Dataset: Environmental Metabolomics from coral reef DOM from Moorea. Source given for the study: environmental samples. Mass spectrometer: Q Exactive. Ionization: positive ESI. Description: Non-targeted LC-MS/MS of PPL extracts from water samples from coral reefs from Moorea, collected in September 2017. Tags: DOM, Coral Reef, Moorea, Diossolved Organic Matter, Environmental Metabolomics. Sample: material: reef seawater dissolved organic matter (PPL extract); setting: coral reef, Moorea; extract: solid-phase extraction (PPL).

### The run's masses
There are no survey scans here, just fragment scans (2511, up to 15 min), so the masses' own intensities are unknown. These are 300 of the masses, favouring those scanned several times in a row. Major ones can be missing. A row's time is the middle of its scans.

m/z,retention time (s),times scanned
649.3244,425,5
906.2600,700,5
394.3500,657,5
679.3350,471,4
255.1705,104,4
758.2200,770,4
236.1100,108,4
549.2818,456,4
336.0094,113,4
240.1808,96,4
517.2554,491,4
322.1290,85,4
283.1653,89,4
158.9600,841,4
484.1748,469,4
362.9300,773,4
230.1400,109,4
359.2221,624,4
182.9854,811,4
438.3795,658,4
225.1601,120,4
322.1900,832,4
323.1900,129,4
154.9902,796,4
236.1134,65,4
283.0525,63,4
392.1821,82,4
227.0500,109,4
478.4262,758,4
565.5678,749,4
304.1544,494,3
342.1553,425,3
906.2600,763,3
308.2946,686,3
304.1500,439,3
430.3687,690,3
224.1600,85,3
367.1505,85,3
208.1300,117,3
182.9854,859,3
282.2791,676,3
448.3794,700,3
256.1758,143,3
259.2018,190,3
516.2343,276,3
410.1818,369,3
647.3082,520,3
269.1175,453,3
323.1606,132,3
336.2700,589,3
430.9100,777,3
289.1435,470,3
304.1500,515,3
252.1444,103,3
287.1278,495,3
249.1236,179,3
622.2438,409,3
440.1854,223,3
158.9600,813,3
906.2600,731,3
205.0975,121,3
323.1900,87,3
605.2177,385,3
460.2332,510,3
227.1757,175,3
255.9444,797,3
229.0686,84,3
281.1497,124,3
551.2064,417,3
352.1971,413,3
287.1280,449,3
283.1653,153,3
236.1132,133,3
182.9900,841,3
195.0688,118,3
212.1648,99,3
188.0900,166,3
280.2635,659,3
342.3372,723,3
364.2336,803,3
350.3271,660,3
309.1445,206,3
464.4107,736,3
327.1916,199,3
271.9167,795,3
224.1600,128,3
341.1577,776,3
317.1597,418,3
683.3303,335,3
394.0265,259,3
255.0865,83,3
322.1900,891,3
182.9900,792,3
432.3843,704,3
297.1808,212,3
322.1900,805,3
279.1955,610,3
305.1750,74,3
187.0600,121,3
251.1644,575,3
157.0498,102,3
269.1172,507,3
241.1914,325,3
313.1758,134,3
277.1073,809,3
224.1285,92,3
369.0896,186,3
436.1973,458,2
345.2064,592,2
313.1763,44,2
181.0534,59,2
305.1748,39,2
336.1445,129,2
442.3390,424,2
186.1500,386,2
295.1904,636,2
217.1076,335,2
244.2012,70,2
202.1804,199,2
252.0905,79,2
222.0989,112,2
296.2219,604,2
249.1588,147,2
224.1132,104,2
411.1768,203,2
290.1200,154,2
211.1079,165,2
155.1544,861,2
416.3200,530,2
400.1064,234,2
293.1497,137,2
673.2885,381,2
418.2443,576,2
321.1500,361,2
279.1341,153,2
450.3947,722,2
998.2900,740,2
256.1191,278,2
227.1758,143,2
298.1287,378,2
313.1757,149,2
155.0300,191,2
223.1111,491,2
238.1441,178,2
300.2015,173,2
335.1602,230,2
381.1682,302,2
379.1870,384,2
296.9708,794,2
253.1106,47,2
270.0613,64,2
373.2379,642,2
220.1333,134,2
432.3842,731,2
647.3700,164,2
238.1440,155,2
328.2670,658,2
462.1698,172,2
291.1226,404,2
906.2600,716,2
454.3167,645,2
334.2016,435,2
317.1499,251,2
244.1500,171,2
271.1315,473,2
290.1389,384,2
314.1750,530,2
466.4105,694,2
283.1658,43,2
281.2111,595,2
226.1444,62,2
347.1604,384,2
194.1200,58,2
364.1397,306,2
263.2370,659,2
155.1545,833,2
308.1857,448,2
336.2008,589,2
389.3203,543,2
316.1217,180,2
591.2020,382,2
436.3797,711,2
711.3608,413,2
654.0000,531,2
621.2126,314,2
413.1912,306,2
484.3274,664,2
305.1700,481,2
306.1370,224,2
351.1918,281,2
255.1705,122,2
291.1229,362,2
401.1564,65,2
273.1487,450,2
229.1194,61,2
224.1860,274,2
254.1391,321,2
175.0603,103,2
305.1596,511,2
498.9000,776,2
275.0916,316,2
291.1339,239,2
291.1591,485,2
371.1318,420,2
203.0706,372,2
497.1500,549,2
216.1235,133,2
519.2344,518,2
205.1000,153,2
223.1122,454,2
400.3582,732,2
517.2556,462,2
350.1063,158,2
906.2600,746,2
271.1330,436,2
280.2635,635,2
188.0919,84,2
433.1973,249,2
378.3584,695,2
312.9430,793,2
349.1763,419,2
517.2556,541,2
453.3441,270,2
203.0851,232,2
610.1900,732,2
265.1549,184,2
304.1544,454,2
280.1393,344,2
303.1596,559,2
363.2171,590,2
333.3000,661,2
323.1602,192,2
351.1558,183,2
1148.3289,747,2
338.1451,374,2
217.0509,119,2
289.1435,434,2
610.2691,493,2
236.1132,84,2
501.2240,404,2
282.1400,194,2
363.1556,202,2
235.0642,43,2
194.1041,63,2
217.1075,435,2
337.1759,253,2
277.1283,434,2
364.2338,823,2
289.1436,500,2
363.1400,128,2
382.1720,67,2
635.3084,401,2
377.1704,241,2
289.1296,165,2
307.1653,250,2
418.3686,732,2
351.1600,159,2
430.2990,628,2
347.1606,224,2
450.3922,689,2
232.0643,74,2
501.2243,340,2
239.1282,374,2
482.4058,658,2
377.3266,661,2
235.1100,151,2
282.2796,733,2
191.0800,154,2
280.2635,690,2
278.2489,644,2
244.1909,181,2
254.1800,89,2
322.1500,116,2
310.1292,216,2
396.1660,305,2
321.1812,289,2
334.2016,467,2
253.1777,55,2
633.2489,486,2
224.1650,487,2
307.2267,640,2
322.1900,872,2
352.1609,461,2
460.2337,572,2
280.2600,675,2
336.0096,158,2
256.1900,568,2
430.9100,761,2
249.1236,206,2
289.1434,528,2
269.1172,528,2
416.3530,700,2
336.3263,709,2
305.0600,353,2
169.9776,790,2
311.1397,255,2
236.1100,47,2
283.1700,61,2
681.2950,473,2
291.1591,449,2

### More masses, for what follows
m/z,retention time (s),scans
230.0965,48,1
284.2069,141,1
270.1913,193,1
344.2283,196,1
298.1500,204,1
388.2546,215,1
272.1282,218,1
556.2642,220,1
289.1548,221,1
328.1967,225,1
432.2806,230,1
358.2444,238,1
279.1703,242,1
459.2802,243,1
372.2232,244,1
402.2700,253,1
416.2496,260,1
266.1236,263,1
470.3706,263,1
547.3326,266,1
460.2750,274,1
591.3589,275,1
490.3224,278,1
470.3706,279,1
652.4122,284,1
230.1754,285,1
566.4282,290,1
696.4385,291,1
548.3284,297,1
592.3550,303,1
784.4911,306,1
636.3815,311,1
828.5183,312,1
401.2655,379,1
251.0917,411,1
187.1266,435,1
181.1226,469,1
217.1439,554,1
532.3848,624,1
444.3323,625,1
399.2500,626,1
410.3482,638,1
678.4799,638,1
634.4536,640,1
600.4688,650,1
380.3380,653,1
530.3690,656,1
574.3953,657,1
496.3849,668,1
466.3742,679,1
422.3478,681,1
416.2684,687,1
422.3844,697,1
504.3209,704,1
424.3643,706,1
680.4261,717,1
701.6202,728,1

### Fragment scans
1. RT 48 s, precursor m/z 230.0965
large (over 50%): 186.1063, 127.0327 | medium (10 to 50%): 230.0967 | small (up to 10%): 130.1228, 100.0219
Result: [M+H]+, C9H15N3O2S, C[N+](C)(C)C(Cc1c[nH]c(=S)[nH]1)C(=O)[O-], Ergothioneine [level 2] Stereochemistry is not determined.
Fragment ions: 100.0219 C4H6NS+ (loss of C5H10N2O2); 127.0327 C5H7N2S+ (loss of C4H9NO2); 186.1063 C8H16N3S+ (loss of CO2); 230.0967 C9H16N3O2S+ precursor

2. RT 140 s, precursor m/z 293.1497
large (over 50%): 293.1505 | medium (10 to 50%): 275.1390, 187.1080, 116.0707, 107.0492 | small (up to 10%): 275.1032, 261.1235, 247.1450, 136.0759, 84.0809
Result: [M+H]+ of C15H20N2O4; a weak lead is CC(NCc1ccccc1O)C(=O)N1CCCC1C(=O)O or something close to it. Estimated probability 0.50.
Chance of each structure for C15H20N2O4 [M+H]+: 0.16 CC(NCc1ccccc1O)C(=O)N1CCCC1C(=O)O; 0.84 something else
Fragment ions: 84.0809 C5H10N+; 107.0492 C7H7O+ (loss of C8H14N2O3); 116.0707 C5H10NO2+ (loss of C10H11NO2); 136.0759 C8H10NO+ (loss of C7H11NO3); 187.1080 C8H15N2O3+ (loss of C7H6O); 247.1450 C14H19N2O2+ (loss of CH2O2); 261.1235 C14H17N2O3+ (loss of CH4O); 275.1390 C15H19N2O3+ (loss of H2O); 293.1505 C15H21N2O4+ precursor

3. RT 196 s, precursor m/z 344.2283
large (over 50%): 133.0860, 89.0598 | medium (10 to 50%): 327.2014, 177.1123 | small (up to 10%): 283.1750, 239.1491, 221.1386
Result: Best structure, with high confidence: heptaethylene glycol, OCCOCCOCCOCCOCCOCCOCCO (C14H30O8, [M+NH4]+). Estimated probability 0.96.
Chance of each structure for C14H30O8 [M+NH4]+: 0.96 heptaethylene glycol, OCCOCCOCCOCCOCCOCCOCCO; 0.04 something else
Fragment ions: 89.0598 C4H9O2+; 133.0860 C6H13O3+; 177.1123 C8H17O4+; 327.2014 C14H31O8+ (loss of NH3)

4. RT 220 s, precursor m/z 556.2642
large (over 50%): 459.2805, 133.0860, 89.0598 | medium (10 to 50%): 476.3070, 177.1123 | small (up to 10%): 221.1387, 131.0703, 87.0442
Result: [M+NH4]+ of C20H42O14S; best candidate, uncertain: O=S(=O)(O)OCCOCCOCCOCCOCCOCCOCCOCCOCCOCCO. Estimated probability 0.65. Class: Organic sulfuric acids and derivatives.
Chance of each structure for C20H42O14S [M+NH4]+: 0.65 O=S(=O)(O)OCCOCCOCCOCCOCCOCCOCCOCCOCCOCCO; 0.35 something else
Fragment ions: 87.0442 C4H7O2+; 89.0598 C4H9O2+; 133.0860 C6H13O3+; 177.1123 C8H17O4+; 221.1387 C10H21O5+; 459.2805 C20H43O11+ (loss of H3NO3S)

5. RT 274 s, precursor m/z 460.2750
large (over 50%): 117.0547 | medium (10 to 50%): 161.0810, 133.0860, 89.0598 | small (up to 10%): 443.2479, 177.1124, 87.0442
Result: Likely COC(=O)COCCOCCOCCOCCOCCOCCOCCOCCO (C19H38O11, [M+NH4]+). Estimated probability 0.74. Class: Carboxylic acids and derivatives.
Chance of each structure for C19H38O11 [M+NH4]+: 0.74 COC(=O)COCCOCCOCCOCCOCCOCCOCCOCCO; 0.05 O=C(O)CCOCCOCCOCCOCCOCCOCCOCCOCCO; 0.21 something else
Fragment ions: 89.0598 C4H9O2+; 117.0547 C5H9O3+; 133.0860 C6H13O3+; 161.0810 C7H13O4+; 177.1124 C8H17O4+; 443.2479 C19H39O11+ (loss of NH3)

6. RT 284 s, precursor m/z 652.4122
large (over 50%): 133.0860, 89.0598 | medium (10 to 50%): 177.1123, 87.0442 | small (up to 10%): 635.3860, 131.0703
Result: Level 3: C28H58O15 | [M+NH4]+ | HO-PEG14-OH or isomer | OCCOCCOCCOCCOCCOCCOCCOCCOCCOCCOCCOCCOCCOCCO.
Fragment ions: 87.0442 C4H7O2+; 89.0598 C4H9O2+; 131.0703 C6H11O3+; 133.0860 C6H13O3+; 177.1123 C8H17O4+; 635.3860 C28H59O15+ (loss of NH3)

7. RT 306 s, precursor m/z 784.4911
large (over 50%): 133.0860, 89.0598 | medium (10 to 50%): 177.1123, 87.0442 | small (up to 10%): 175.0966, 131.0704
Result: Likely HO-PEG17-OH, OCCOCCOCCOCCOCCOCCOCCOCCOCCOCCOCCOCCOCCOCCOCCOCCOCCO (C34H70O18, [M+NH4]+). Estimated probability 0.87. Class: Organooxygen compounds.
Chance of each structure for C34H70O18 [M+NH4]+: 0.87 HO-PEG17-OH, OCCOCCOCCOCCOCCOCCOCCOCCOCCOCCOCCOCCOCCOCCOCCOCCOCCO; 0.13 something else
Fragment ions: 87.0442 C4H7O2+; 89.0598 C4H9O2+; 131.0704 C6H11O3+; 133.0860 C6H13O3+; 177.1123 C8H17O4+

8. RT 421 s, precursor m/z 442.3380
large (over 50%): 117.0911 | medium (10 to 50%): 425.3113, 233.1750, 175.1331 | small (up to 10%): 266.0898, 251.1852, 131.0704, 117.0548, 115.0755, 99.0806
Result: Likely PPG (7), CC(O)COC(C)COC(C)COC(C)COC(C)COC(C)COC(C)CO (C21H44O8, [M+NH4]+). Estimated probability 0.74. Class: Organooxygen compounds.
Chance of each structure for C21H44O8 [M+NH4]+: 0.74 PPG (7), CC(O)COC(C)COC(C)COC(C)COC(C)COC(C)COC(C)CO; 0.04 CC(O)COCC(C)OCC(C)OCC(C)OCC(C)OCC(C)OCC(C)O; 0.22 something else
Fragment ions: 115.0755 C6H11O2+; 117.0548 C5H9O3+; 117.0911 C6H13O2+; 131.0704 C6H11O3+; 175.1331 C9H19O3+; 233.1750 C12H25O4+; 251.1852 C12H27O5+ (loss of C9H21NO3); 425.3113 C21H45O8+ (loss of NH3)

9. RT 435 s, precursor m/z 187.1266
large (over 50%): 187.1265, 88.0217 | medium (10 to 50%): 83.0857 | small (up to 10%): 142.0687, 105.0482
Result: Likely 3-cyclohexyl-1,1-dimethylthiourea, CN(C)C(=S)NC1CCCCC1 (C9H18N2S, [M+H]+). Estimated probability 0.75.
Chance of each structure for C9H18N2S [M+H]+: 0.75 3-cyclohexyl-1,1-dimethylthiourea, CN(C)C(=S)NC1CCCCC1; 0.25 something else
Fragment ions: 83.0857 C6H11+ (loss of C3H8N2S); 88.0217 C3H6NS+ (loss of C6H13N); 142.0687 C7H12NS+ (loss of C2H7N); 187.1265 C9H19N2S+ precursor

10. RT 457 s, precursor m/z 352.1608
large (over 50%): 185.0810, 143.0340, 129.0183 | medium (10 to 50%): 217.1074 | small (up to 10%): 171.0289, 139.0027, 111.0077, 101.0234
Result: [M+NH4]+ of C14H22O9; a weak lead is CCCCOC(=O)COC(=O)CC(O)(CC(=O)OC)C(=O)OC or something close to it. Estimated probability 0.53.
Fragment ions: 101.0234 C4H5O3+; 111.0077 C5H3O3+; 129.0183 C5H5O4+; 143.0340 C6H7O4+; 185.0810 C9H13O4+ (loss of C5H13NO5); 217.1074 C10H17O5+ (loss of C4H9NO4)

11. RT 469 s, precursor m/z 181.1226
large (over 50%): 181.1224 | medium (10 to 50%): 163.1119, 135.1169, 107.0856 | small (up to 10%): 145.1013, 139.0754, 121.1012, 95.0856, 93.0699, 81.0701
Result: [M+H]+, C11H16O2, CC1(C)CCCC2(C)OC(=O)C=C12, Dihydroactinidiolide [level 2].
Fragment ions: 81.0701 C6H9+ (loss of C5H8O2); 93.0699 C7H9+ (loss of C4H8O2); 95.0856 C7H11+ (loss of C4H6O2); 107.0856 C8H11+ (loss of C3H6O2); 121.1012 C9H13+ (loss of C2H4O2); 135.1169 C10H15+ (loss of CH2O2); 139.0754 C8H11O2+ (loss of C3H6); 145.1013 C11H13+ (loss of 2 H2O); 163.1119 C11H15O+ (loss of H2O); 181.1224 C11H17O2+ precursor

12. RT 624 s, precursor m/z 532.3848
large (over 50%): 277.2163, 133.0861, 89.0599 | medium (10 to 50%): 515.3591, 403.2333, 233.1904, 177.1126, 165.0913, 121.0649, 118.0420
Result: Likely CC(C)(C)CC(C)(C)c1ccc(OCCOCCOCCOCCOCCOCCOCCO)cc1 (C28H50O8, [M+NH4]+). Estimated probability 0.73. Class: Benzene and substituted derivatives.
Chance of each structure for C28H50O8 [M+NH4]+: 0.73 CC(C)(C)CC(C)(C)c1ccc(OCCOCCOCCOCCOCCOCCOCCO)cc1; 0.27 something else
Fragment ions: 118.0420 C8H6O+•; 121.0649 C8H9O+; 165.0913 C10H13O2+; 233.1904 C16H25O+; 277.2163 C18H29O2+; 403.2333 C20H35O8+ (loss of C8H19N); 515.3591 C28H51O8+ (loss of NH3)

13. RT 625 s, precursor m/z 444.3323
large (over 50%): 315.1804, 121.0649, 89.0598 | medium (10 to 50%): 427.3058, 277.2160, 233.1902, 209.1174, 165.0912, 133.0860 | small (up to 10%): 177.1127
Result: Likely CC(C)(C)CC(C)(C)c1ccc(OCCOCCOCCOCCOCCO)cc1 (C24H42O6, [M+NH4]+). Estimated probability 0.76. Class: Benzene and substituted derivatives.
Chance of each structure for C24H42O6 [M+NH4]+: 0.76 CC(C)(C)CC(C)(C)c1ccc(OCCOCCOCCOCCOCCO)cc1; 0.24 something else
Fragment ions: 121.0649 C8H9O+; 165.0912 C10H13O2+; 209.1174 C12H17O3+; 233.1902 C16H25O+; 315.1804 C16H27O6+ (loss of C8H19N); 427.3058 C24H43O6+ (loss of NH3)

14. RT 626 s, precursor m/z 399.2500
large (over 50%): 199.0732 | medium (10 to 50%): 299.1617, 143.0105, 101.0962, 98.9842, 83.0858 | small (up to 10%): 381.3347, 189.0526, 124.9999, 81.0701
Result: Formula C18H39O7P, ion [M+H]+. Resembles Tri(butoxyethyl)phosphate (CCCCOCCOP(=O)(OCCOCCCC)OCCOCCCC) but not peak for peak; possibly an isomer. Compound class: Organic phosphoric acids and derivatives.
Fragment ions: 83.0858 C6H11+; 98.9842 H4O4P+; 101.0962 C6H13O+; 124.9999 C2H6O4P+; 143.0105 C2H8O5P+; 199.0732 C6H16O5P+; 299.1617 C12H28O6P+ (loss of C6H12O)

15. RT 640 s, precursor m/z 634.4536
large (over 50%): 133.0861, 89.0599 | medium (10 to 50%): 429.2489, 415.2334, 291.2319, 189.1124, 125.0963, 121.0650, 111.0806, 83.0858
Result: [M+NH4]+ of C33H60O10: Nonoxynol-9, CCCCCCCCCc1ccc(OCCOCCOCCOCCOCCOCCOCCOCCOCCO)cc1, or an isomer much like it. Estimated probability 0.92.
Fragment ions: 83.0858 C6H11+; 89.0599 C4H9O2+; 111.0806 C7H11O+; 121.0650 C8H9O+; 125.0963 C8H13O+; 133.0861 C6H13O3+; 189.1124 C9H17O4+; 291.2319 C19H31O2+

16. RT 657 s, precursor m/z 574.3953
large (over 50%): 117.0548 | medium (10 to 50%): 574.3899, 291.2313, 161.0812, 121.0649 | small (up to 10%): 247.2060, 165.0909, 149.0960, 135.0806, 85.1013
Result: [M+NH4]+ of C30H52O9; a weak lead is CCCCCCCCCc1ccc(OCCOCCOCCOCCOCCOCCOCC(=O)OC)cc1 or something close to it. Estimated probability 0.52. Class: Phenol ethers.
Chance of each structure for C30H52O9 [M+NH4]+: 0.41 CCCCCCCCCc1ccc(OCCOCCOCCOCCOCCOCCOCC(=O)OC)cc1; 0.19 CCCCCCCCCc1ccc(OCCOCCOCCOCCOCCOCCOCCC(=O)O)cc1; 0.40 something else
Fragment ions: 85.1013 C6H13+; 117.0548 C5H9O3+; 121.0649 C8H9O+; 135.0806 C9H11O+; 149.0960 C10H13O+; 161.0812 C7H13O4+; 165.0909 C10H13O2+; 247.2060 C17H27O+; 291.2313 C19H31O2+; 574.3899 C30H56NO9+ precursor

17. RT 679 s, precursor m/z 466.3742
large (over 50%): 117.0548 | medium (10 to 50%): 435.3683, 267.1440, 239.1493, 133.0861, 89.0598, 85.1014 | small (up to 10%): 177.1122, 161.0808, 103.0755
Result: [M+NH4]+ of C24H48O7; a weak lead is CCCCCCCCCCCCCOCCOCCOCCOCCOCC(=O)OC or something close to it. Estimated probability 0.60. Class: Carboxylic acids and derivatives.
Fragment ions: 85.1014 C6H13+; 103.0755 C5H11O2+; 117.0548 C5H9O3+; 161.0808 C7H13O4+; 239.1493 C10H23O6+; 267.1440 C11H23O7+ (loss of C13H29N)

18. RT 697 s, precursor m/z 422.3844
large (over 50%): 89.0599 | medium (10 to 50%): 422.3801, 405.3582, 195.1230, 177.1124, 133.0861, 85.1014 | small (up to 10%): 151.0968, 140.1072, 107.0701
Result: [M+NH4]+ of C23H48O5; a weak lead is 2-[2-[2-(2-pentadecoxyethoxy)ethoxy]ethoxy]ethanol, CCCCCCCCCCCCCCCOCCOCCOCCOCCO or something close to it. Estimated probability 0.56. Class: Organooxygen compounds.
Fragment ions: 85.1014 C6H13+; 107.0701 C4H11O3+; 151.0968 C6H15O4+; 195.1230 C8H19O5+; 405.3582 C23H49O5+ (loss of NH3); 422.3801 C23H52NO5+ precursor

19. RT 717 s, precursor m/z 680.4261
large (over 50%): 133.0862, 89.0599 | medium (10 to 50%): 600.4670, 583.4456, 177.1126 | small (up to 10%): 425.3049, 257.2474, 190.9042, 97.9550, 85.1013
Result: [M+NH4]+ of C30H62O13S; a weak lead is CCCCCCCCCCCCOCCOCCOCCOCCOCCOCCOCCOCCOCCOS(=O)(=O)O or something close to it. Estimated probability 0.56. Class: Organic sulfuric acids and derivatives.
Fragment ions: 85.1013 C6H13+; 89.0599 C4H9O2+; 133.0862 C6H13O3+; 177.1126 C8H17O4+; 257.2474 C16H33O2+

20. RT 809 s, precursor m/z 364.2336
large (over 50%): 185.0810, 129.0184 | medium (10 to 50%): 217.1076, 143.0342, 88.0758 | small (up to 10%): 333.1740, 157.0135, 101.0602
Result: [M+NH4]+ of C17H30O7; a weak lead is CCCCOC(=O)CC(O)(CC(=O)OCCC)C(=O)OCCCC or something close to it. Estimated probability 0.51. Class: Carboxylic acids and derivatives.
Chance of each structure for C17H30O7 [M+NH4]+: 0.41 CCCCOC(=O)CC(O)(CC(=O)OCCC)C(=O)OCCCC; 0.04 CCCCOC(=O)CC(O)(CC(=O)OCCCC)C(=O)OCCC (in silico); 0.04 CCCCOC(=O)CC(CC(=O)OC)(OCCCC)C(=O)OCC; 0.51 something else
Fragment ions: 101.0602 C5H9O2+; 129.0184 C5H5O4+; 143.0342 C6H7O4+; 157.0135 C6H5O5+; 185.0810 C9H13O4+; 217.1076 C10H17O5+ (loss of C7H17NO2)

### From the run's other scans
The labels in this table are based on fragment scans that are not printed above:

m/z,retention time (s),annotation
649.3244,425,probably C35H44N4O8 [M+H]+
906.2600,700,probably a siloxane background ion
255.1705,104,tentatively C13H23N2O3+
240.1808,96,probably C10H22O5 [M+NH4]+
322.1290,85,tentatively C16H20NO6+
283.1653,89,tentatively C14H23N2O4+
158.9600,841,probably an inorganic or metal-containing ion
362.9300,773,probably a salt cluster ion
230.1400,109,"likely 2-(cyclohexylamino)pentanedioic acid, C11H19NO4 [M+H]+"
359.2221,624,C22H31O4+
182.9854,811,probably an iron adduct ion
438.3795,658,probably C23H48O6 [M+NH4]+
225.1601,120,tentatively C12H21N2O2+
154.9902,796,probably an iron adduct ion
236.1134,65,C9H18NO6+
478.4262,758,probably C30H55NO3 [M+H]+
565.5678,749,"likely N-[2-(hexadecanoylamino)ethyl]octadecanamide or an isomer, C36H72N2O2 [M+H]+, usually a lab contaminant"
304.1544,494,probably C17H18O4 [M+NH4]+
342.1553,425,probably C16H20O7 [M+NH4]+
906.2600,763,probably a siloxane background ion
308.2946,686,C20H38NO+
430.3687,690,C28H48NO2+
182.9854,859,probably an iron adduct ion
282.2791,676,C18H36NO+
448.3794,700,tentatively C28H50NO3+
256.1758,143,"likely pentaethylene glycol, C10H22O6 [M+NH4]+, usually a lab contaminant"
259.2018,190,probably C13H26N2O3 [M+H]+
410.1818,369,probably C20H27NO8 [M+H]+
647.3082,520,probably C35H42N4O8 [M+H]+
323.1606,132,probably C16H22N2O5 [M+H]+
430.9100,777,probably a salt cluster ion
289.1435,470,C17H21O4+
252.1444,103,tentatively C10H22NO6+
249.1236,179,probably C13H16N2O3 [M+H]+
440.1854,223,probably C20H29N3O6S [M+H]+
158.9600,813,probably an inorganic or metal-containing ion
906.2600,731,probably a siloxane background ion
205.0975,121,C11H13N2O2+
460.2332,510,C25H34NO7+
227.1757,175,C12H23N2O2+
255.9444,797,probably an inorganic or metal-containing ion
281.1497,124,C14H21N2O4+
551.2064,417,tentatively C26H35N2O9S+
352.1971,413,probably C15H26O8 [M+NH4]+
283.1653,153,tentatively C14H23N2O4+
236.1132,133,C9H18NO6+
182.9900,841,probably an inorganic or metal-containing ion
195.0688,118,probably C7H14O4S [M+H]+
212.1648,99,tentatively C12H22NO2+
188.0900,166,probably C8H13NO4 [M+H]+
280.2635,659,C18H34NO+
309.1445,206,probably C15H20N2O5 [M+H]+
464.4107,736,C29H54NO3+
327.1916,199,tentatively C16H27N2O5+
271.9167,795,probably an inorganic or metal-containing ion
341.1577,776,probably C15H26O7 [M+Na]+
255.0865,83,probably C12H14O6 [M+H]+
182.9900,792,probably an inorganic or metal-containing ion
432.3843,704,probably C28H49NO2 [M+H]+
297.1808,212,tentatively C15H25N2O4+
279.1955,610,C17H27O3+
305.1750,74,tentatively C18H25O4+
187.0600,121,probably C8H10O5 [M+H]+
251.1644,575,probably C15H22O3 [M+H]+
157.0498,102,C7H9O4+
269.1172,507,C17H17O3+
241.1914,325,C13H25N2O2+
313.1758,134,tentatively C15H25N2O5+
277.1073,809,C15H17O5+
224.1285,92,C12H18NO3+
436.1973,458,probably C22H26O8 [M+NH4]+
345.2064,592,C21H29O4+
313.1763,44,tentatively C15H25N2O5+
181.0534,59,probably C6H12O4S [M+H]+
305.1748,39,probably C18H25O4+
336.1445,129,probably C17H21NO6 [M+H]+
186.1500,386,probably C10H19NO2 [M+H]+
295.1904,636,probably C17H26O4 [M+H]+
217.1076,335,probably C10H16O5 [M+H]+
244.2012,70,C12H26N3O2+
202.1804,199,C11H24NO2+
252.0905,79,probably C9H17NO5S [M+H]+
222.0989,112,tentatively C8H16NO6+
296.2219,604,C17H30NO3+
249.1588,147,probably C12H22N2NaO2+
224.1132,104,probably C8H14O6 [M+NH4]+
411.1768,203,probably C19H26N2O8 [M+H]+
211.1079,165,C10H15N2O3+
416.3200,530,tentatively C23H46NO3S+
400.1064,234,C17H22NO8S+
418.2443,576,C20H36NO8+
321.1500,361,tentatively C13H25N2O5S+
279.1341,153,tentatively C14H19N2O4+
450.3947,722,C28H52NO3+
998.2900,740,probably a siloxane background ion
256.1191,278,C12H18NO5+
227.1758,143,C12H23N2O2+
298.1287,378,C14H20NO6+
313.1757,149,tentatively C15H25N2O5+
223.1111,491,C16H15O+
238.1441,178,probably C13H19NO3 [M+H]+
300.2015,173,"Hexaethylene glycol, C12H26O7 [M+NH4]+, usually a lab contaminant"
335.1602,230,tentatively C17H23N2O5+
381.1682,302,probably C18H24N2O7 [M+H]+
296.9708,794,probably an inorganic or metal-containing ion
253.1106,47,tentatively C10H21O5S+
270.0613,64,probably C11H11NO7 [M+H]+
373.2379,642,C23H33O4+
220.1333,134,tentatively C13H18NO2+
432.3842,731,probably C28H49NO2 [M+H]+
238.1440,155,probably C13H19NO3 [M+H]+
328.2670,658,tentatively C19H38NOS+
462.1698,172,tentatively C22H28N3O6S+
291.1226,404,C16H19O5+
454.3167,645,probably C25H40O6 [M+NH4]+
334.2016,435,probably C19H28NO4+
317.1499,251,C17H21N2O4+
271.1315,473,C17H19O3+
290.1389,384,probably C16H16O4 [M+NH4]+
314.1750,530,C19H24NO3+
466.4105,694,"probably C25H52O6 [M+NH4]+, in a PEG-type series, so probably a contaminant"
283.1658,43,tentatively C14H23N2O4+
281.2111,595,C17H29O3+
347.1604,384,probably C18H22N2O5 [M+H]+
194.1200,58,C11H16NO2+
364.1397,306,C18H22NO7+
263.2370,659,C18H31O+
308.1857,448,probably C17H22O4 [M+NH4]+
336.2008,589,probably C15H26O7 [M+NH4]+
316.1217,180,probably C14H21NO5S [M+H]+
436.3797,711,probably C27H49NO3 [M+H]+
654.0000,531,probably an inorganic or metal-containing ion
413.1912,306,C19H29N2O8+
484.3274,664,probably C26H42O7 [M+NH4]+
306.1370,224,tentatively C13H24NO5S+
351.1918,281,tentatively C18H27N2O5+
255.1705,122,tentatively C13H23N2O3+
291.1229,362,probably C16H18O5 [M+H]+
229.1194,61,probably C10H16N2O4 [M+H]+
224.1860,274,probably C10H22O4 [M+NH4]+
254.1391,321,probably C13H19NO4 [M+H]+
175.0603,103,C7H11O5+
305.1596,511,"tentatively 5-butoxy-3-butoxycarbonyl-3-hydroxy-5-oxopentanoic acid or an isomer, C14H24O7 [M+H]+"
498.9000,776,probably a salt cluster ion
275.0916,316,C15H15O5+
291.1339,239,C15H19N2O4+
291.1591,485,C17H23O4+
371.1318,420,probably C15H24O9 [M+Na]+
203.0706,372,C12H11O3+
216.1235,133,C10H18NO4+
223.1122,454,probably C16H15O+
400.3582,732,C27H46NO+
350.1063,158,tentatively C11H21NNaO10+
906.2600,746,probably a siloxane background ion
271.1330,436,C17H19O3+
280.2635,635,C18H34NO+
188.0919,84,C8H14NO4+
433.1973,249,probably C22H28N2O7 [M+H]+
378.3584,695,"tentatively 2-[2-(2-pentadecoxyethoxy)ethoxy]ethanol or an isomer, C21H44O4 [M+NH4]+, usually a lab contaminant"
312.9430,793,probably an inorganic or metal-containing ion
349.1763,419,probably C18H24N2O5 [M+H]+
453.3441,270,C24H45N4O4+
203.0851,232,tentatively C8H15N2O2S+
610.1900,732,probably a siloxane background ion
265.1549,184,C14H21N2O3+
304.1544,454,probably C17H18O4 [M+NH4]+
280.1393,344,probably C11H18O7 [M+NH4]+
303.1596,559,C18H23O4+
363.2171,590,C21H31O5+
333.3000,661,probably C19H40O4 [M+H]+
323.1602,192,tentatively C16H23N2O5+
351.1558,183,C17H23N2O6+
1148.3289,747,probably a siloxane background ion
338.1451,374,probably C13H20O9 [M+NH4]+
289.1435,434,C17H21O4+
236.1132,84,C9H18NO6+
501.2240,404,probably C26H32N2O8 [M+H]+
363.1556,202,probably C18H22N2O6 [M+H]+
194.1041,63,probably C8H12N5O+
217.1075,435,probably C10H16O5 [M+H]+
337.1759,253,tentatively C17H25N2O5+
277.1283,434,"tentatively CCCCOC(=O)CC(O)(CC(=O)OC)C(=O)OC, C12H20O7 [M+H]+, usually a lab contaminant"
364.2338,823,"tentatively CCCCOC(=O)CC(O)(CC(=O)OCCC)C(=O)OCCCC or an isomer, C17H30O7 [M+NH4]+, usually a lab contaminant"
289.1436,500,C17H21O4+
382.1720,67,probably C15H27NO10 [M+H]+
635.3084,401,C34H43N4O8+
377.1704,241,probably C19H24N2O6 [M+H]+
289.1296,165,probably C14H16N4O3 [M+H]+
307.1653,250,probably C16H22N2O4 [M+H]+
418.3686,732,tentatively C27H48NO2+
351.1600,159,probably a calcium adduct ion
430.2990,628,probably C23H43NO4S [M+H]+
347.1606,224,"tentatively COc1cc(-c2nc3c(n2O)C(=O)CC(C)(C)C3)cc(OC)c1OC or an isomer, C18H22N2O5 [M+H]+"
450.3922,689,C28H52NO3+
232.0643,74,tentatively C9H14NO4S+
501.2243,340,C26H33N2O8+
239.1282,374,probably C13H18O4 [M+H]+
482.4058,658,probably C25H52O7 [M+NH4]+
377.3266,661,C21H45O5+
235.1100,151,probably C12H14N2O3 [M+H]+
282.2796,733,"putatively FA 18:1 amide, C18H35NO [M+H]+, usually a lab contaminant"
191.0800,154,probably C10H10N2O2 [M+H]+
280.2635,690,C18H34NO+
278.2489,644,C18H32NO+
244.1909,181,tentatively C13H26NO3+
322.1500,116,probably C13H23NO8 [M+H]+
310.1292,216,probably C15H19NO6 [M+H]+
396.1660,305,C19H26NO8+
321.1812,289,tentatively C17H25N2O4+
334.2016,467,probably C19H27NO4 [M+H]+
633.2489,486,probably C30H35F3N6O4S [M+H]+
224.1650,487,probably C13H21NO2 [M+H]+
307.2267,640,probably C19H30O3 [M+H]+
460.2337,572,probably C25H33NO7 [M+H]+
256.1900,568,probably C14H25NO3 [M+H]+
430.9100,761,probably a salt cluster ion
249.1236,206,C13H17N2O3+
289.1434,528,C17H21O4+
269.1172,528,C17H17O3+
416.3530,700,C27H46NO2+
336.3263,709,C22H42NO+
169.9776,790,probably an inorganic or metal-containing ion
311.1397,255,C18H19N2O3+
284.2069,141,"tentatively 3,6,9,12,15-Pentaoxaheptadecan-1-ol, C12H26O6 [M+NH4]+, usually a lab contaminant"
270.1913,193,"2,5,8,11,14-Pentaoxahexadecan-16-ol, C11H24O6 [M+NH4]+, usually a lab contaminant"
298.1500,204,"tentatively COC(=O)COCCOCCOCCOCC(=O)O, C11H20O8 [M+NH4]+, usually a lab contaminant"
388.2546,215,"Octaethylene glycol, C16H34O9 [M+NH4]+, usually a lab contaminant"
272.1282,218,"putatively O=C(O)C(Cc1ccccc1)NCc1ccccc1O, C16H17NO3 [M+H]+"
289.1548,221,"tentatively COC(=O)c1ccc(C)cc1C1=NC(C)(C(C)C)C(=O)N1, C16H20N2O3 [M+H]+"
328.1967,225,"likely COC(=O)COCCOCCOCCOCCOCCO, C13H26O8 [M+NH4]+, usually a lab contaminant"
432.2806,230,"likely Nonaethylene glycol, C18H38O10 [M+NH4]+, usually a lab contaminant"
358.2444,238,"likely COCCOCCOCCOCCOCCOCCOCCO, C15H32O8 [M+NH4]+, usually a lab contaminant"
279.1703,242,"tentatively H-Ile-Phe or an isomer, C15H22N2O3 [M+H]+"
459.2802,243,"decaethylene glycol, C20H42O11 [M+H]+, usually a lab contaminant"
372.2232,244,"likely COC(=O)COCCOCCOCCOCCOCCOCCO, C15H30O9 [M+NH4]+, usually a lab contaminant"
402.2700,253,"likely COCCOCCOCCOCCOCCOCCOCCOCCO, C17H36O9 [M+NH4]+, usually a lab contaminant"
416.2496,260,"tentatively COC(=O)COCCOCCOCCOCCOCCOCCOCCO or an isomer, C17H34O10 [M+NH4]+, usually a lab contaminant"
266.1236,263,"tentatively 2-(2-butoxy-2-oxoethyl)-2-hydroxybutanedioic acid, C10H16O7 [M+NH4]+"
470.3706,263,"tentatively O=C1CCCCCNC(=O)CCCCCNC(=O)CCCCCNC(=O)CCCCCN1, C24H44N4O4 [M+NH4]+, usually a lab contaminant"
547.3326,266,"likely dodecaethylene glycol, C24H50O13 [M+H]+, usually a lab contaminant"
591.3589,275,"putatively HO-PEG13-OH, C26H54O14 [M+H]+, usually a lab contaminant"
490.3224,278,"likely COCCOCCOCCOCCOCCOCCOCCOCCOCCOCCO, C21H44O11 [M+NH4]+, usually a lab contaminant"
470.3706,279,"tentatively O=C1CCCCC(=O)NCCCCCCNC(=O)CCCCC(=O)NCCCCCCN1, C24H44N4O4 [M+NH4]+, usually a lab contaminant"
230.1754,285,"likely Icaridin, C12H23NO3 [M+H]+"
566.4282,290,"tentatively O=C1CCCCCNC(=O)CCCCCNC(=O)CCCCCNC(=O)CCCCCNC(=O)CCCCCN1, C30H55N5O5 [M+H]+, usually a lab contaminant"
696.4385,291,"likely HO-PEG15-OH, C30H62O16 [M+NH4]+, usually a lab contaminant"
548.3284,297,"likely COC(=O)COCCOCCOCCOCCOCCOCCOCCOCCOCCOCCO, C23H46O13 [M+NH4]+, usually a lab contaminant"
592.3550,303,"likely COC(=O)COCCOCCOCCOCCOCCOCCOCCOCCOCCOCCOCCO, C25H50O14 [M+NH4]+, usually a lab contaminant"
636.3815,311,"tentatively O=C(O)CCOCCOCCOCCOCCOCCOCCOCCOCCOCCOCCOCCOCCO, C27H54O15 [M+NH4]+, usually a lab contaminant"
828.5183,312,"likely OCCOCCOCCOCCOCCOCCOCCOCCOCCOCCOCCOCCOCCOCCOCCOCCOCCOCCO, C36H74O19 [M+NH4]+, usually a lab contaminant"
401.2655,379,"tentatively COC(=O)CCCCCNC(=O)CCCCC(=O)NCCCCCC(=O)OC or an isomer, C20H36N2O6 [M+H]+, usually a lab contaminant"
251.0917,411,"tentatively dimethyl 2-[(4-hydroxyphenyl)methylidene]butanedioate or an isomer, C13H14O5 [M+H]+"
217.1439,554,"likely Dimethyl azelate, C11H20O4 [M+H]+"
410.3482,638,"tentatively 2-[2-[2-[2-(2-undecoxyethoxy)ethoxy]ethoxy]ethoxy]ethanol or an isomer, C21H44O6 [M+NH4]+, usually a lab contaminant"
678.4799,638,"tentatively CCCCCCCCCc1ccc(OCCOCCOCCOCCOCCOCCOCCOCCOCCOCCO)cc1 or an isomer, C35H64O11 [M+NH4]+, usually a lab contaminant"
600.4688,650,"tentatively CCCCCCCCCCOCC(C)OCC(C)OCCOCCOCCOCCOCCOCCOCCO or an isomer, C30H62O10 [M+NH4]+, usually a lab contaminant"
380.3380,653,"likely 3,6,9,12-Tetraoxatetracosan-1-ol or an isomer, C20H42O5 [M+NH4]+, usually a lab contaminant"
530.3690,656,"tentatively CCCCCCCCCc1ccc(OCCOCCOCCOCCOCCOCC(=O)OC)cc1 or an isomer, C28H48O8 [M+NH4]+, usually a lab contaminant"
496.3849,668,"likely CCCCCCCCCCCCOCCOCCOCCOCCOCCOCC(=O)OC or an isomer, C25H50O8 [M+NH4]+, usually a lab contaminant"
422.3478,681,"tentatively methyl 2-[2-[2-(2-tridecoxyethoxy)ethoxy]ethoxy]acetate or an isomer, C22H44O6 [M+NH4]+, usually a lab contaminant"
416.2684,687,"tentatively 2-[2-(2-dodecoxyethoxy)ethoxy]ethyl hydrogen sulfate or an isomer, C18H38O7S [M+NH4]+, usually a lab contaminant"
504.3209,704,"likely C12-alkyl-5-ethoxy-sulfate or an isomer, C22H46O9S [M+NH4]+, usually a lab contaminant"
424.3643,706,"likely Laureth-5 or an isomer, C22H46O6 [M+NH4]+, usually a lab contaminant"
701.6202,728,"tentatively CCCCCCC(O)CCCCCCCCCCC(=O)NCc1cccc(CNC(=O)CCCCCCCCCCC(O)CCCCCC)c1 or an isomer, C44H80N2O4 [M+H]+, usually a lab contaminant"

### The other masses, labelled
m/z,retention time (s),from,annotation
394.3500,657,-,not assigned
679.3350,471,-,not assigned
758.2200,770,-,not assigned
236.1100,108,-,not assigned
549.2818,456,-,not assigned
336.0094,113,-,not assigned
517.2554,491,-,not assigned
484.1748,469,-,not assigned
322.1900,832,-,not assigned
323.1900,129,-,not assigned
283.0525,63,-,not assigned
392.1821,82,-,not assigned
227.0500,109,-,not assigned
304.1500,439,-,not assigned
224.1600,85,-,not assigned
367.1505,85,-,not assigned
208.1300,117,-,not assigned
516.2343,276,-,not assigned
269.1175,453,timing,probably [M+H-H2O]+ of the molecule that gives 304.1544 (C17H18O4)
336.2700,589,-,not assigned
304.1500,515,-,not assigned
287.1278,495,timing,probably [M+H]+ of the molecule that gives 304.1544 (C17H18O4)
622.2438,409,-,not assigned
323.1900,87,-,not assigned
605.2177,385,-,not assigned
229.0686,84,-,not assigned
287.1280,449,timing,probably [M+H]+ of the molecule that gives 304.1544 (C17H18O4)
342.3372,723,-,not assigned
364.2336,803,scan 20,"tentatively CCCCOC(=O)CC(O)(CC(=O)OCCC)C(=O)OCCCC or an isomer, C17H30O7 [M+NH4]+, usually a lab contaminant"
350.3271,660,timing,probably [M+NH4]+ of the molecule that gives 333.3000 (C19H40O4)
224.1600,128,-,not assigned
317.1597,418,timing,probably [M+H-H2O]+ of the molecule that gives 352.1971 (C15H26O8)
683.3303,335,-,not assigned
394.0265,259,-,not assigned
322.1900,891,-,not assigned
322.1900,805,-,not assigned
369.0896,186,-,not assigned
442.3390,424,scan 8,"likely PPG (7), C21H44O8 [M+NH4]+, usually a lab contaminant"
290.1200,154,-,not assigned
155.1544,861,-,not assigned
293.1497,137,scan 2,"tentatively CC(NCc1ccccc1O)C(=O)N1CCCC1C(=O)O or an isomer, C15H20N2O4 [M+H]+"
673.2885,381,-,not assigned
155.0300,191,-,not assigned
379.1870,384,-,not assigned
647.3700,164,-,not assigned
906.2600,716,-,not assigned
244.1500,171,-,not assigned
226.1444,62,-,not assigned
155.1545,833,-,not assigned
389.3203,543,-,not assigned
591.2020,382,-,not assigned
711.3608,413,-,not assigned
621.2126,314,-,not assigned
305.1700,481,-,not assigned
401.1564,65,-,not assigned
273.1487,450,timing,probably [M+H-H2O]+ of the molecule that gives 308.1857 (C17H22O4)
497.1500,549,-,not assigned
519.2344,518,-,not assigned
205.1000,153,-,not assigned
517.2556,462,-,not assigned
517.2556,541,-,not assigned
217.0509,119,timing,probably [M+Na]+ of the molecule that gives 195.0688 (C7H14O4S)
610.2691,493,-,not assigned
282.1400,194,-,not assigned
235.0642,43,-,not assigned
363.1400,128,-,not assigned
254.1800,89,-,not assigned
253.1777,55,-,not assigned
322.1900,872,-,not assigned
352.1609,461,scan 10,"tentatively CCCCOC(=O)COC(=O)CC(O)(CC(=O)OC)C(=O)OC or an isomer, C14H22O9 [M+NH4]+, usually a lab contaminant"
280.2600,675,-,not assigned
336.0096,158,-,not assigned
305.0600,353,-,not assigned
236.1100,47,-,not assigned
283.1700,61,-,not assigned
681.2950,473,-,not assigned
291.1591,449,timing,probably [M+H]+ of the molecule that gives 308.1857 (C17H22O4)
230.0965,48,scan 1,"putatively Ergothioneine, C9H15N3O2S [M+H]+"
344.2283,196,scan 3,"heptaethylene glycol, C14H30O8 [M+NH4]+, usually a lab contaminant"
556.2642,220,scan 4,"tentatively O=S(=O)(O)OCCOCCOCCOCCOCCOCCOCCOCCOCCOCCO, C20H42O14S [M+NH4]+, usually a lab contaminant"
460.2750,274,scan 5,"likely COC(=O)COCCOCCOCCOCCOCCOCCOCCOCCO, C19H38O11 [M+NH4]+, usually a lab contaminant"
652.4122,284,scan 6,"tentatively HO-PEG14-OH or an isomer, C28H58O15 [M+NH4]+, usually a lab contaminant"
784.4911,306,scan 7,"likely HO-PEG17-OH, C34H70O18 [M+NH4]+, usually a lab contaminant"
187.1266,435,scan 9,"likely 3-cyclohexyl-1,1-dimethylthiourea, C9H18N2S [M+H]+"
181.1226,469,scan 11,"putatively Dihydroactinidiolide, C11H16O2 [M+H]+"
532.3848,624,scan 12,"likely CC(C)(C)CC(C)(C)c1ccc(OCCOCCOCCOCCOCCOCCOCCO)cc1, C28H50O8 [M+NH4]+, usually a lab contaminant"
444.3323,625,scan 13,"likely CC(C)(C)CC(C)(C)c1ccc(OCCOCCOCCOCCOCCO)cc1, C24H42O6 [M+NH4]+, usually a lab contaminant"
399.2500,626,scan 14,"tentatively Tri(butoxyethyl)phosphate or an isomer, C18H39O7P [M+H]+, usually a lab contaminant"
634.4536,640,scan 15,"Nonoxynol-9 or an isomer, C33H60O10 [M+NH4]+, usually a lab contaminant"
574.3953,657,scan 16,"tentatively CCCCCCCCCc1ccc(OCCOCCOCCOCCOCCOCCOCC(=O)OC)cc1 or an isomer, C30H52O9 [M+NH4]+, usually a lab contaminant"
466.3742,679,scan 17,"tentatively CCCCCCCCCCCCCOCCOCCOCCOCCOCC(=O)OC or an isomer, C24H48O7 [M+NH4]+, usually a lab contaminant"
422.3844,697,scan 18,"tentatively 2-[2-[2-(2-pentadecoxyethoxy)ethoxy]ethoxy]ethanol or an isomer, C23H48O5 [M+NH4]+, usually a lab contaminant"
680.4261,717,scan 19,"tentatively CCCCCCCCCCCCOCCOCCOCCOCCOCCOCCOCCOCCOCCOS(=O)(=O)O or an isomer, C30H62O13S [M+NH4]+, usually a lab contaminant"

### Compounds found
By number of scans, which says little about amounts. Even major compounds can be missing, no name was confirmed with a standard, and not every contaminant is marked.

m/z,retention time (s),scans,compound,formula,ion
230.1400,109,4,likely 2-(cyclohexylamino)pentanedioic acid,C11H19NO4,[M+H]+
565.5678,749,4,"likely N-[2-(hexadecanoylamino)ethyl]octadecanamide or an isomer, usually a lab contaminant",C36H72N2O2,[M+H]+
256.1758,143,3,"likely pentaethylene glycol, usually a lab contaminant",C10H22O6,[M+NH4]+
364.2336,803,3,"tentatively CCCCOC(=O)CC(O)(CC(=O)OCCC)C(=O)OCCCC or an isomer, usually a lab contaminant",C17H30O7,[M+NH4]+
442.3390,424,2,"likely PPG (7), usually a lab contaminant",C21H44O8,[M+NH4]+
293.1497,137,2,tentatively CC(NCc1ccccc1O)C(=O)N1CCCC1C(=O)O or an isomer,C15H20N2O4,[M+H]+
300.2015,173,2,"Hexaethylene glycol, usually a lab contaminant",C12H26O7,[M+NH4]+
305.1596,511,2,tentatively 5-butoxy-3-butoxycarbonyl-3-hydroxy-5-oxopentanoic acid or an isomer,C14H24O7,[M+H]+
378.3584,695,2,"tentatively 2-[2-(2-pentadecoxyethoxy)ethoxy]ethanol or an isomer, usually a lab contaminant",C21H44O4,[M+NH4]+
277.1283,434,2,"tentatively CCCCOC(=O)CC(O)(CC(=O)OC)C(=O)OC, usually a lab contaminant",C12H20O7,[M+H]+
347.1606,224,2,tentatively COc1cc(-c2nc3c(n2O)C(=O)CC(C)(C)C3)cc(OC)c1OC or an isomer,C18H22N2O5,[M+H]+
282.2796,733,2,"putatively FA 18:1 amide, usually a lab contaminant",C18H35NO,[M+H]+
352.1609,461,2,"tentatively CCCCOC(=O)COC(=O)CC(O)(CC(=O)OC)C(=O)OC or an isomer, usually a lab contaminant",C14H22O9,[M+NH4]+
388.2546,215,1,"Octaethylene glycol, usually a lab contaminant",C16H34O9,[M+NH4]+
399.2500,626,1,"tentatively Tri(butoxyethyl)phosphate or an isomer, usually a lab contaminant",C18H39O7P,[M+H]+
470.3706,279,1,"tentatively O=C1CCCCC(=O)NCCCCCCNC(=O)CCCCC(=O)NCCCCCCN1, usually a lab contaminant",C24H44N4O4,[M+NH4]+
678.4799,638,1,"tentatively CCCCCCCCCc1ccc(OCCOCCOCCOCCOCCOCCOCCOCCOCCOCCO)cc1 or an isomer, usually a lab contaminant",C35H64O11,[M+NH4]+
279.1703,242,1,tentatively H-Ile-Phe or an isomer,C15H22N2O3,[M+H]+
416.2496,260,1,"tentatively COC(=O)COCCOCCOCCOCCOCCOCCOCCO or an isomer, usually a lab contaminant",C17H34O10,[M+NH4]+
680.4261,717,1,"tentatively CCCCCCCCCCCCOCCOCCOCCOCCOCCOCCOCCOCCOCCOS(=O)(=O)O or an isomer, usually a lab contaminant",C30H62O13S,[M+NH4]+
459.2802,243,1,"decaethylene glycol, usually a lab contaminant",C20H42O11,[M+H]+
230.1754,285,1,likely Icaridin,C12H23NO3,[M+H]+
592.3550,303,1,"likely COC(=O)COCCOCCOCCOCCOCCOCCOCCOCCOCCOCCOCCO, usually a lab contaminant",C25H50O14,[M+NH4]+
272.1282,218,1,putatively O=C(O)C(Cc1ccccc1)NCc1ccccc1O,C16H17NO3,[M+H]+
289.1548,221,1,tentatively COC(=O)c1ccc(C)cc1C1=NC(C)(C(C)C)C(=O)N1,C16H20N2O3,[M+H]+
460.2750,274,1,"likely COC(=O)COCCOCCOCCOCCOCCOCCOCCOCCO, usually a lab contaminant",C19H38O11,[M+NH4]+
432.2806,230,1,"likely Nonaethylene glycol, usually a lab contaminant",C18H38O10,[M+NH4]+
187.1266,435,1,"likely 3-cyclohexyl-1,1-dimethylthiourea",C9H18N2S,[M+H]+
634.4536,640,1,"Nonoxynol-9 or an isomer, usually a lab contaminant",C33H60O10,[M+NH4]+
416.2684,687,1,"tentatively 2-[2-(2-dodecoxyethoxy)ethoxy]ethyl hydrogen sulfate or an isomer, usually a lab contaminant",C18H38O7S,[M+NH4]+
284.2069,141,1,"tentatively 3,6,9,12,15-Pentaoxaheptadecan-1-ol, usually a lab contaminant",C12H26O6,[M+NH4]+
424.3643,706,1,"likely Laureth-5 or an isomer, usually a lab contaminant",C22H46O6,[M+NH4]+
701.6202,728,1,"tentatively CCCCCCC(O)CCCCCCCCCCC(=O)NCc1cccc(CNC(=O)CCCCCCCCCCC(O)CCCCCC)c1 or an isomer, usually a lab contaminant",C44H80N2O4,[M+H]+
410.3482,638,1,"tentatively 2-[2-[2-[2-(2-undecoxyethoxy)ethoxy]ethoxy]ethoxy]ethanol or an isomer, usually a lab contaminant",C21H44O6,[M+NH4]+
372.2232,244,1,"likely COC(=O)COCCOCCOCCOCCOCCOCCO, usually a lab contaminant",C15H30O9,[M+NH4]+
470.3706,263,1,"tentatively O=C1CCCCCNC(=O)CCCCCNC(=O)CCCCCNC(=O)CCCCCN1, usually a lab contaminant",C24H44N4O4,[M+NH4]+
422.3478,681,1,"tentatively methyl 2-[2-[2-(2-tridecoxyethoxy)ethoxy]ethoxy]acetate or an isomer, usually a lab contaminant",C22H44O6,[M+NH4]+
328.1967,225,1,"likely COC(=O)COCCOCCOCCOCCOCCO, usually a lab contaminant",C13H26O8,[M+NH4]+
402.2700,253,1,"likely COCCOCCOCCOCCOCCOCCOCCOCCO, usually a lab contaminant",C17H36O9,[M+NH4]+
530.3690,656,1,"tentatively CCCCCCCCCc1ccc(OCCOCCOCCOCCOCCOCC(=O)OC)cc1 or an isomer, usually a lab contaminant",C28H48O8,[M+NH4]+
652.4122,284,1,"tentatively HO-PEG14-OH or an isomer, usually a lab contaminant",C28H58O15,[M+NH4]+
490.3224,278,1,"likely COCCOCCOCCOCCOCCOCCOCCOCCOCCOCCO, usually a lab contaminant",C21H44O11,[M+NH4]+
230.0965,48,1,putatively Ergothioneine,C9H15N3O2S,[M+H]+
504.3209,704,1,"likely C12-alkyl-5-ethoxy-sulfate or an isomer, usually a lab contaminant",C22H46O9S,[M+NH4]+
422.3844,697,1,"tentatively 2-[2-[2-(2-pentadecoxyethoxy)ethoxy]ethoxy]ethanol or an isomer, usually a lab contaminant",C23H48O5,[M+NH4]+
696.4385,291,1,"likely HO-PEG15-OH, usually a lab contaminant",C30H62O16,[M+NH4]+
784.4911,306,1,"likely HO-PEG17-OH, usually a lab contaminant",C34H70O18,[M+NH4]+
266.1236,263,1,tentatively 2-(2-butoxy-2-oxoethyl)-2-hydroxybutanedioic acid,C10H16O7,[M+NH4]+
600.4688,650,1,"tentatively CCCCCCCCCCOCC(C)OCC(C)OCCOCCOCCOCCOCCOCCOCCO or an isomer, usually a lab contaminant",C30H62O10,[M+NH4]+
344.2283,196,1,"heptaethylene glycol, usually a lab contaminant",C14H30O8,[M+NH4]+
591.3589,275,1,"putatively HO-PEG13-OH, usually a lab contaminant",C26H54O14,[M+H]+
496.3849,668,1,"likely CCCCCCCCCCCCOCCOCCOCCOCCOCCOCC(=O)OC or an isomer, usually a lab contaminant",C25H50O8,[M+NH4]+
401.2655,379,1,"tentatively COC(=O)CCCCCNC(=O)CCCCC(=O)NCCCCCC(=O)OC or an isomer, usually a lab contaminant",C20H36N2O6,[M+H]+
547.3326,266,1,"likely dodecaethylene glycol, usually a lab contaminant",C24H50O13,[M+H]+
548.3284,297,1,"likely COC(=O)COCCOCCOCCOCCOCCOCCOCCOCCOCCOCCO, usually a lab contaminant",C23H46O13,[M+NH4]+
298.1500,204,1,"tentatively COC(=O)COCCOCCOCCOCC(=O)O, usually a lab contaminant",C11H20O8,[M+NH4]+
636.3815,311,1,"tentatively O=C(O)CCOCCOCCOCCOCCOCCOCCOCCOCCOCCOCCOCCOCCO, usually a lab contaminant",C27H54O15,[M+NH4]+
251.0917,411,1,tentatively dimethyl 2-[(4-hydroxyphenyl)methylidene]butanedioate or an isomer,C13H14O5,[M+H]+
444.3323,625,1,"likely CC(C)(C)CC(C)(C)c1ccc(OCCOCCOCCOCCOCCO)cc1, usually a lab contaminant",C24H42O6,[M+NH4]+
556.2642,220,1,"tentatively O=S(=O)(O)OCCOCCOCCOCCOCCOCCOCCOCCOCCOCCO, usually a lab contaminant",C20H42O14S,[M+NH4]+
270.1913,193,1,"2,5,8,11,14-Pentaoxahexadecan-16-ol, usually a lab contaminant",C11H24O6,[M+NH4]+
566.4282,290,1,"tentatively O=C1CCCCCNC(=O)CCCCCNC(=O)CCCCCNC(=O)CCCCCNC(=O)CCCCCN1, usually a lab contaminant",C30H55N5O5,[M+H]+
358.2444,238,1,"likely COCCOCCOCCOCCOCCOCCOCCO, usually a lab contaminant",C15H32O8,[M+NH4]+
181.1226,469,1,putatively Dihydroactinidiolide,C11H16O2,[M+H]+
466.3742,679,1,"tentatively CCCCCCCCCCCCCOCCOCCOCCOCCOCC(=O)OC or an isomer, usually a lab contaminant",C24H48O7,[M+NH4]+
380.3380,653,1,"likely 3,6,9,12-Tetraoxatetracosan-1-ol or an isomer, usually a lab contaminant",C20H42O5,[M+NH4]+
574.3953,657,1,"tentatively CCCCCCCCCc1ccc(OCCOCCOCCOCCOCCOCCOCC(=O)OC)cc1 or an isomer, usually a lab contaminant",C30H52O9,[M+NH4]+
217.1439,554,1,likely Dimethyl azelate,C11H20O4,[M+H]+
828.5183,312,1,"likely OCCOCCOCCOCCOCCOCCOCCOCCOCCOCCOCCOCCOCCOCCOCCOCCOCCOCCO, usually a lab contaminant",C36H74O19,[M+NH4]+
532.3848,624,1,"likely CC(C)(C)CC(C)(C)c1ccc(OCCOCCOCCOCCOCCOCCOCCO)cc1, usually a lab contaminant",C28H50O8,[M+NH4]+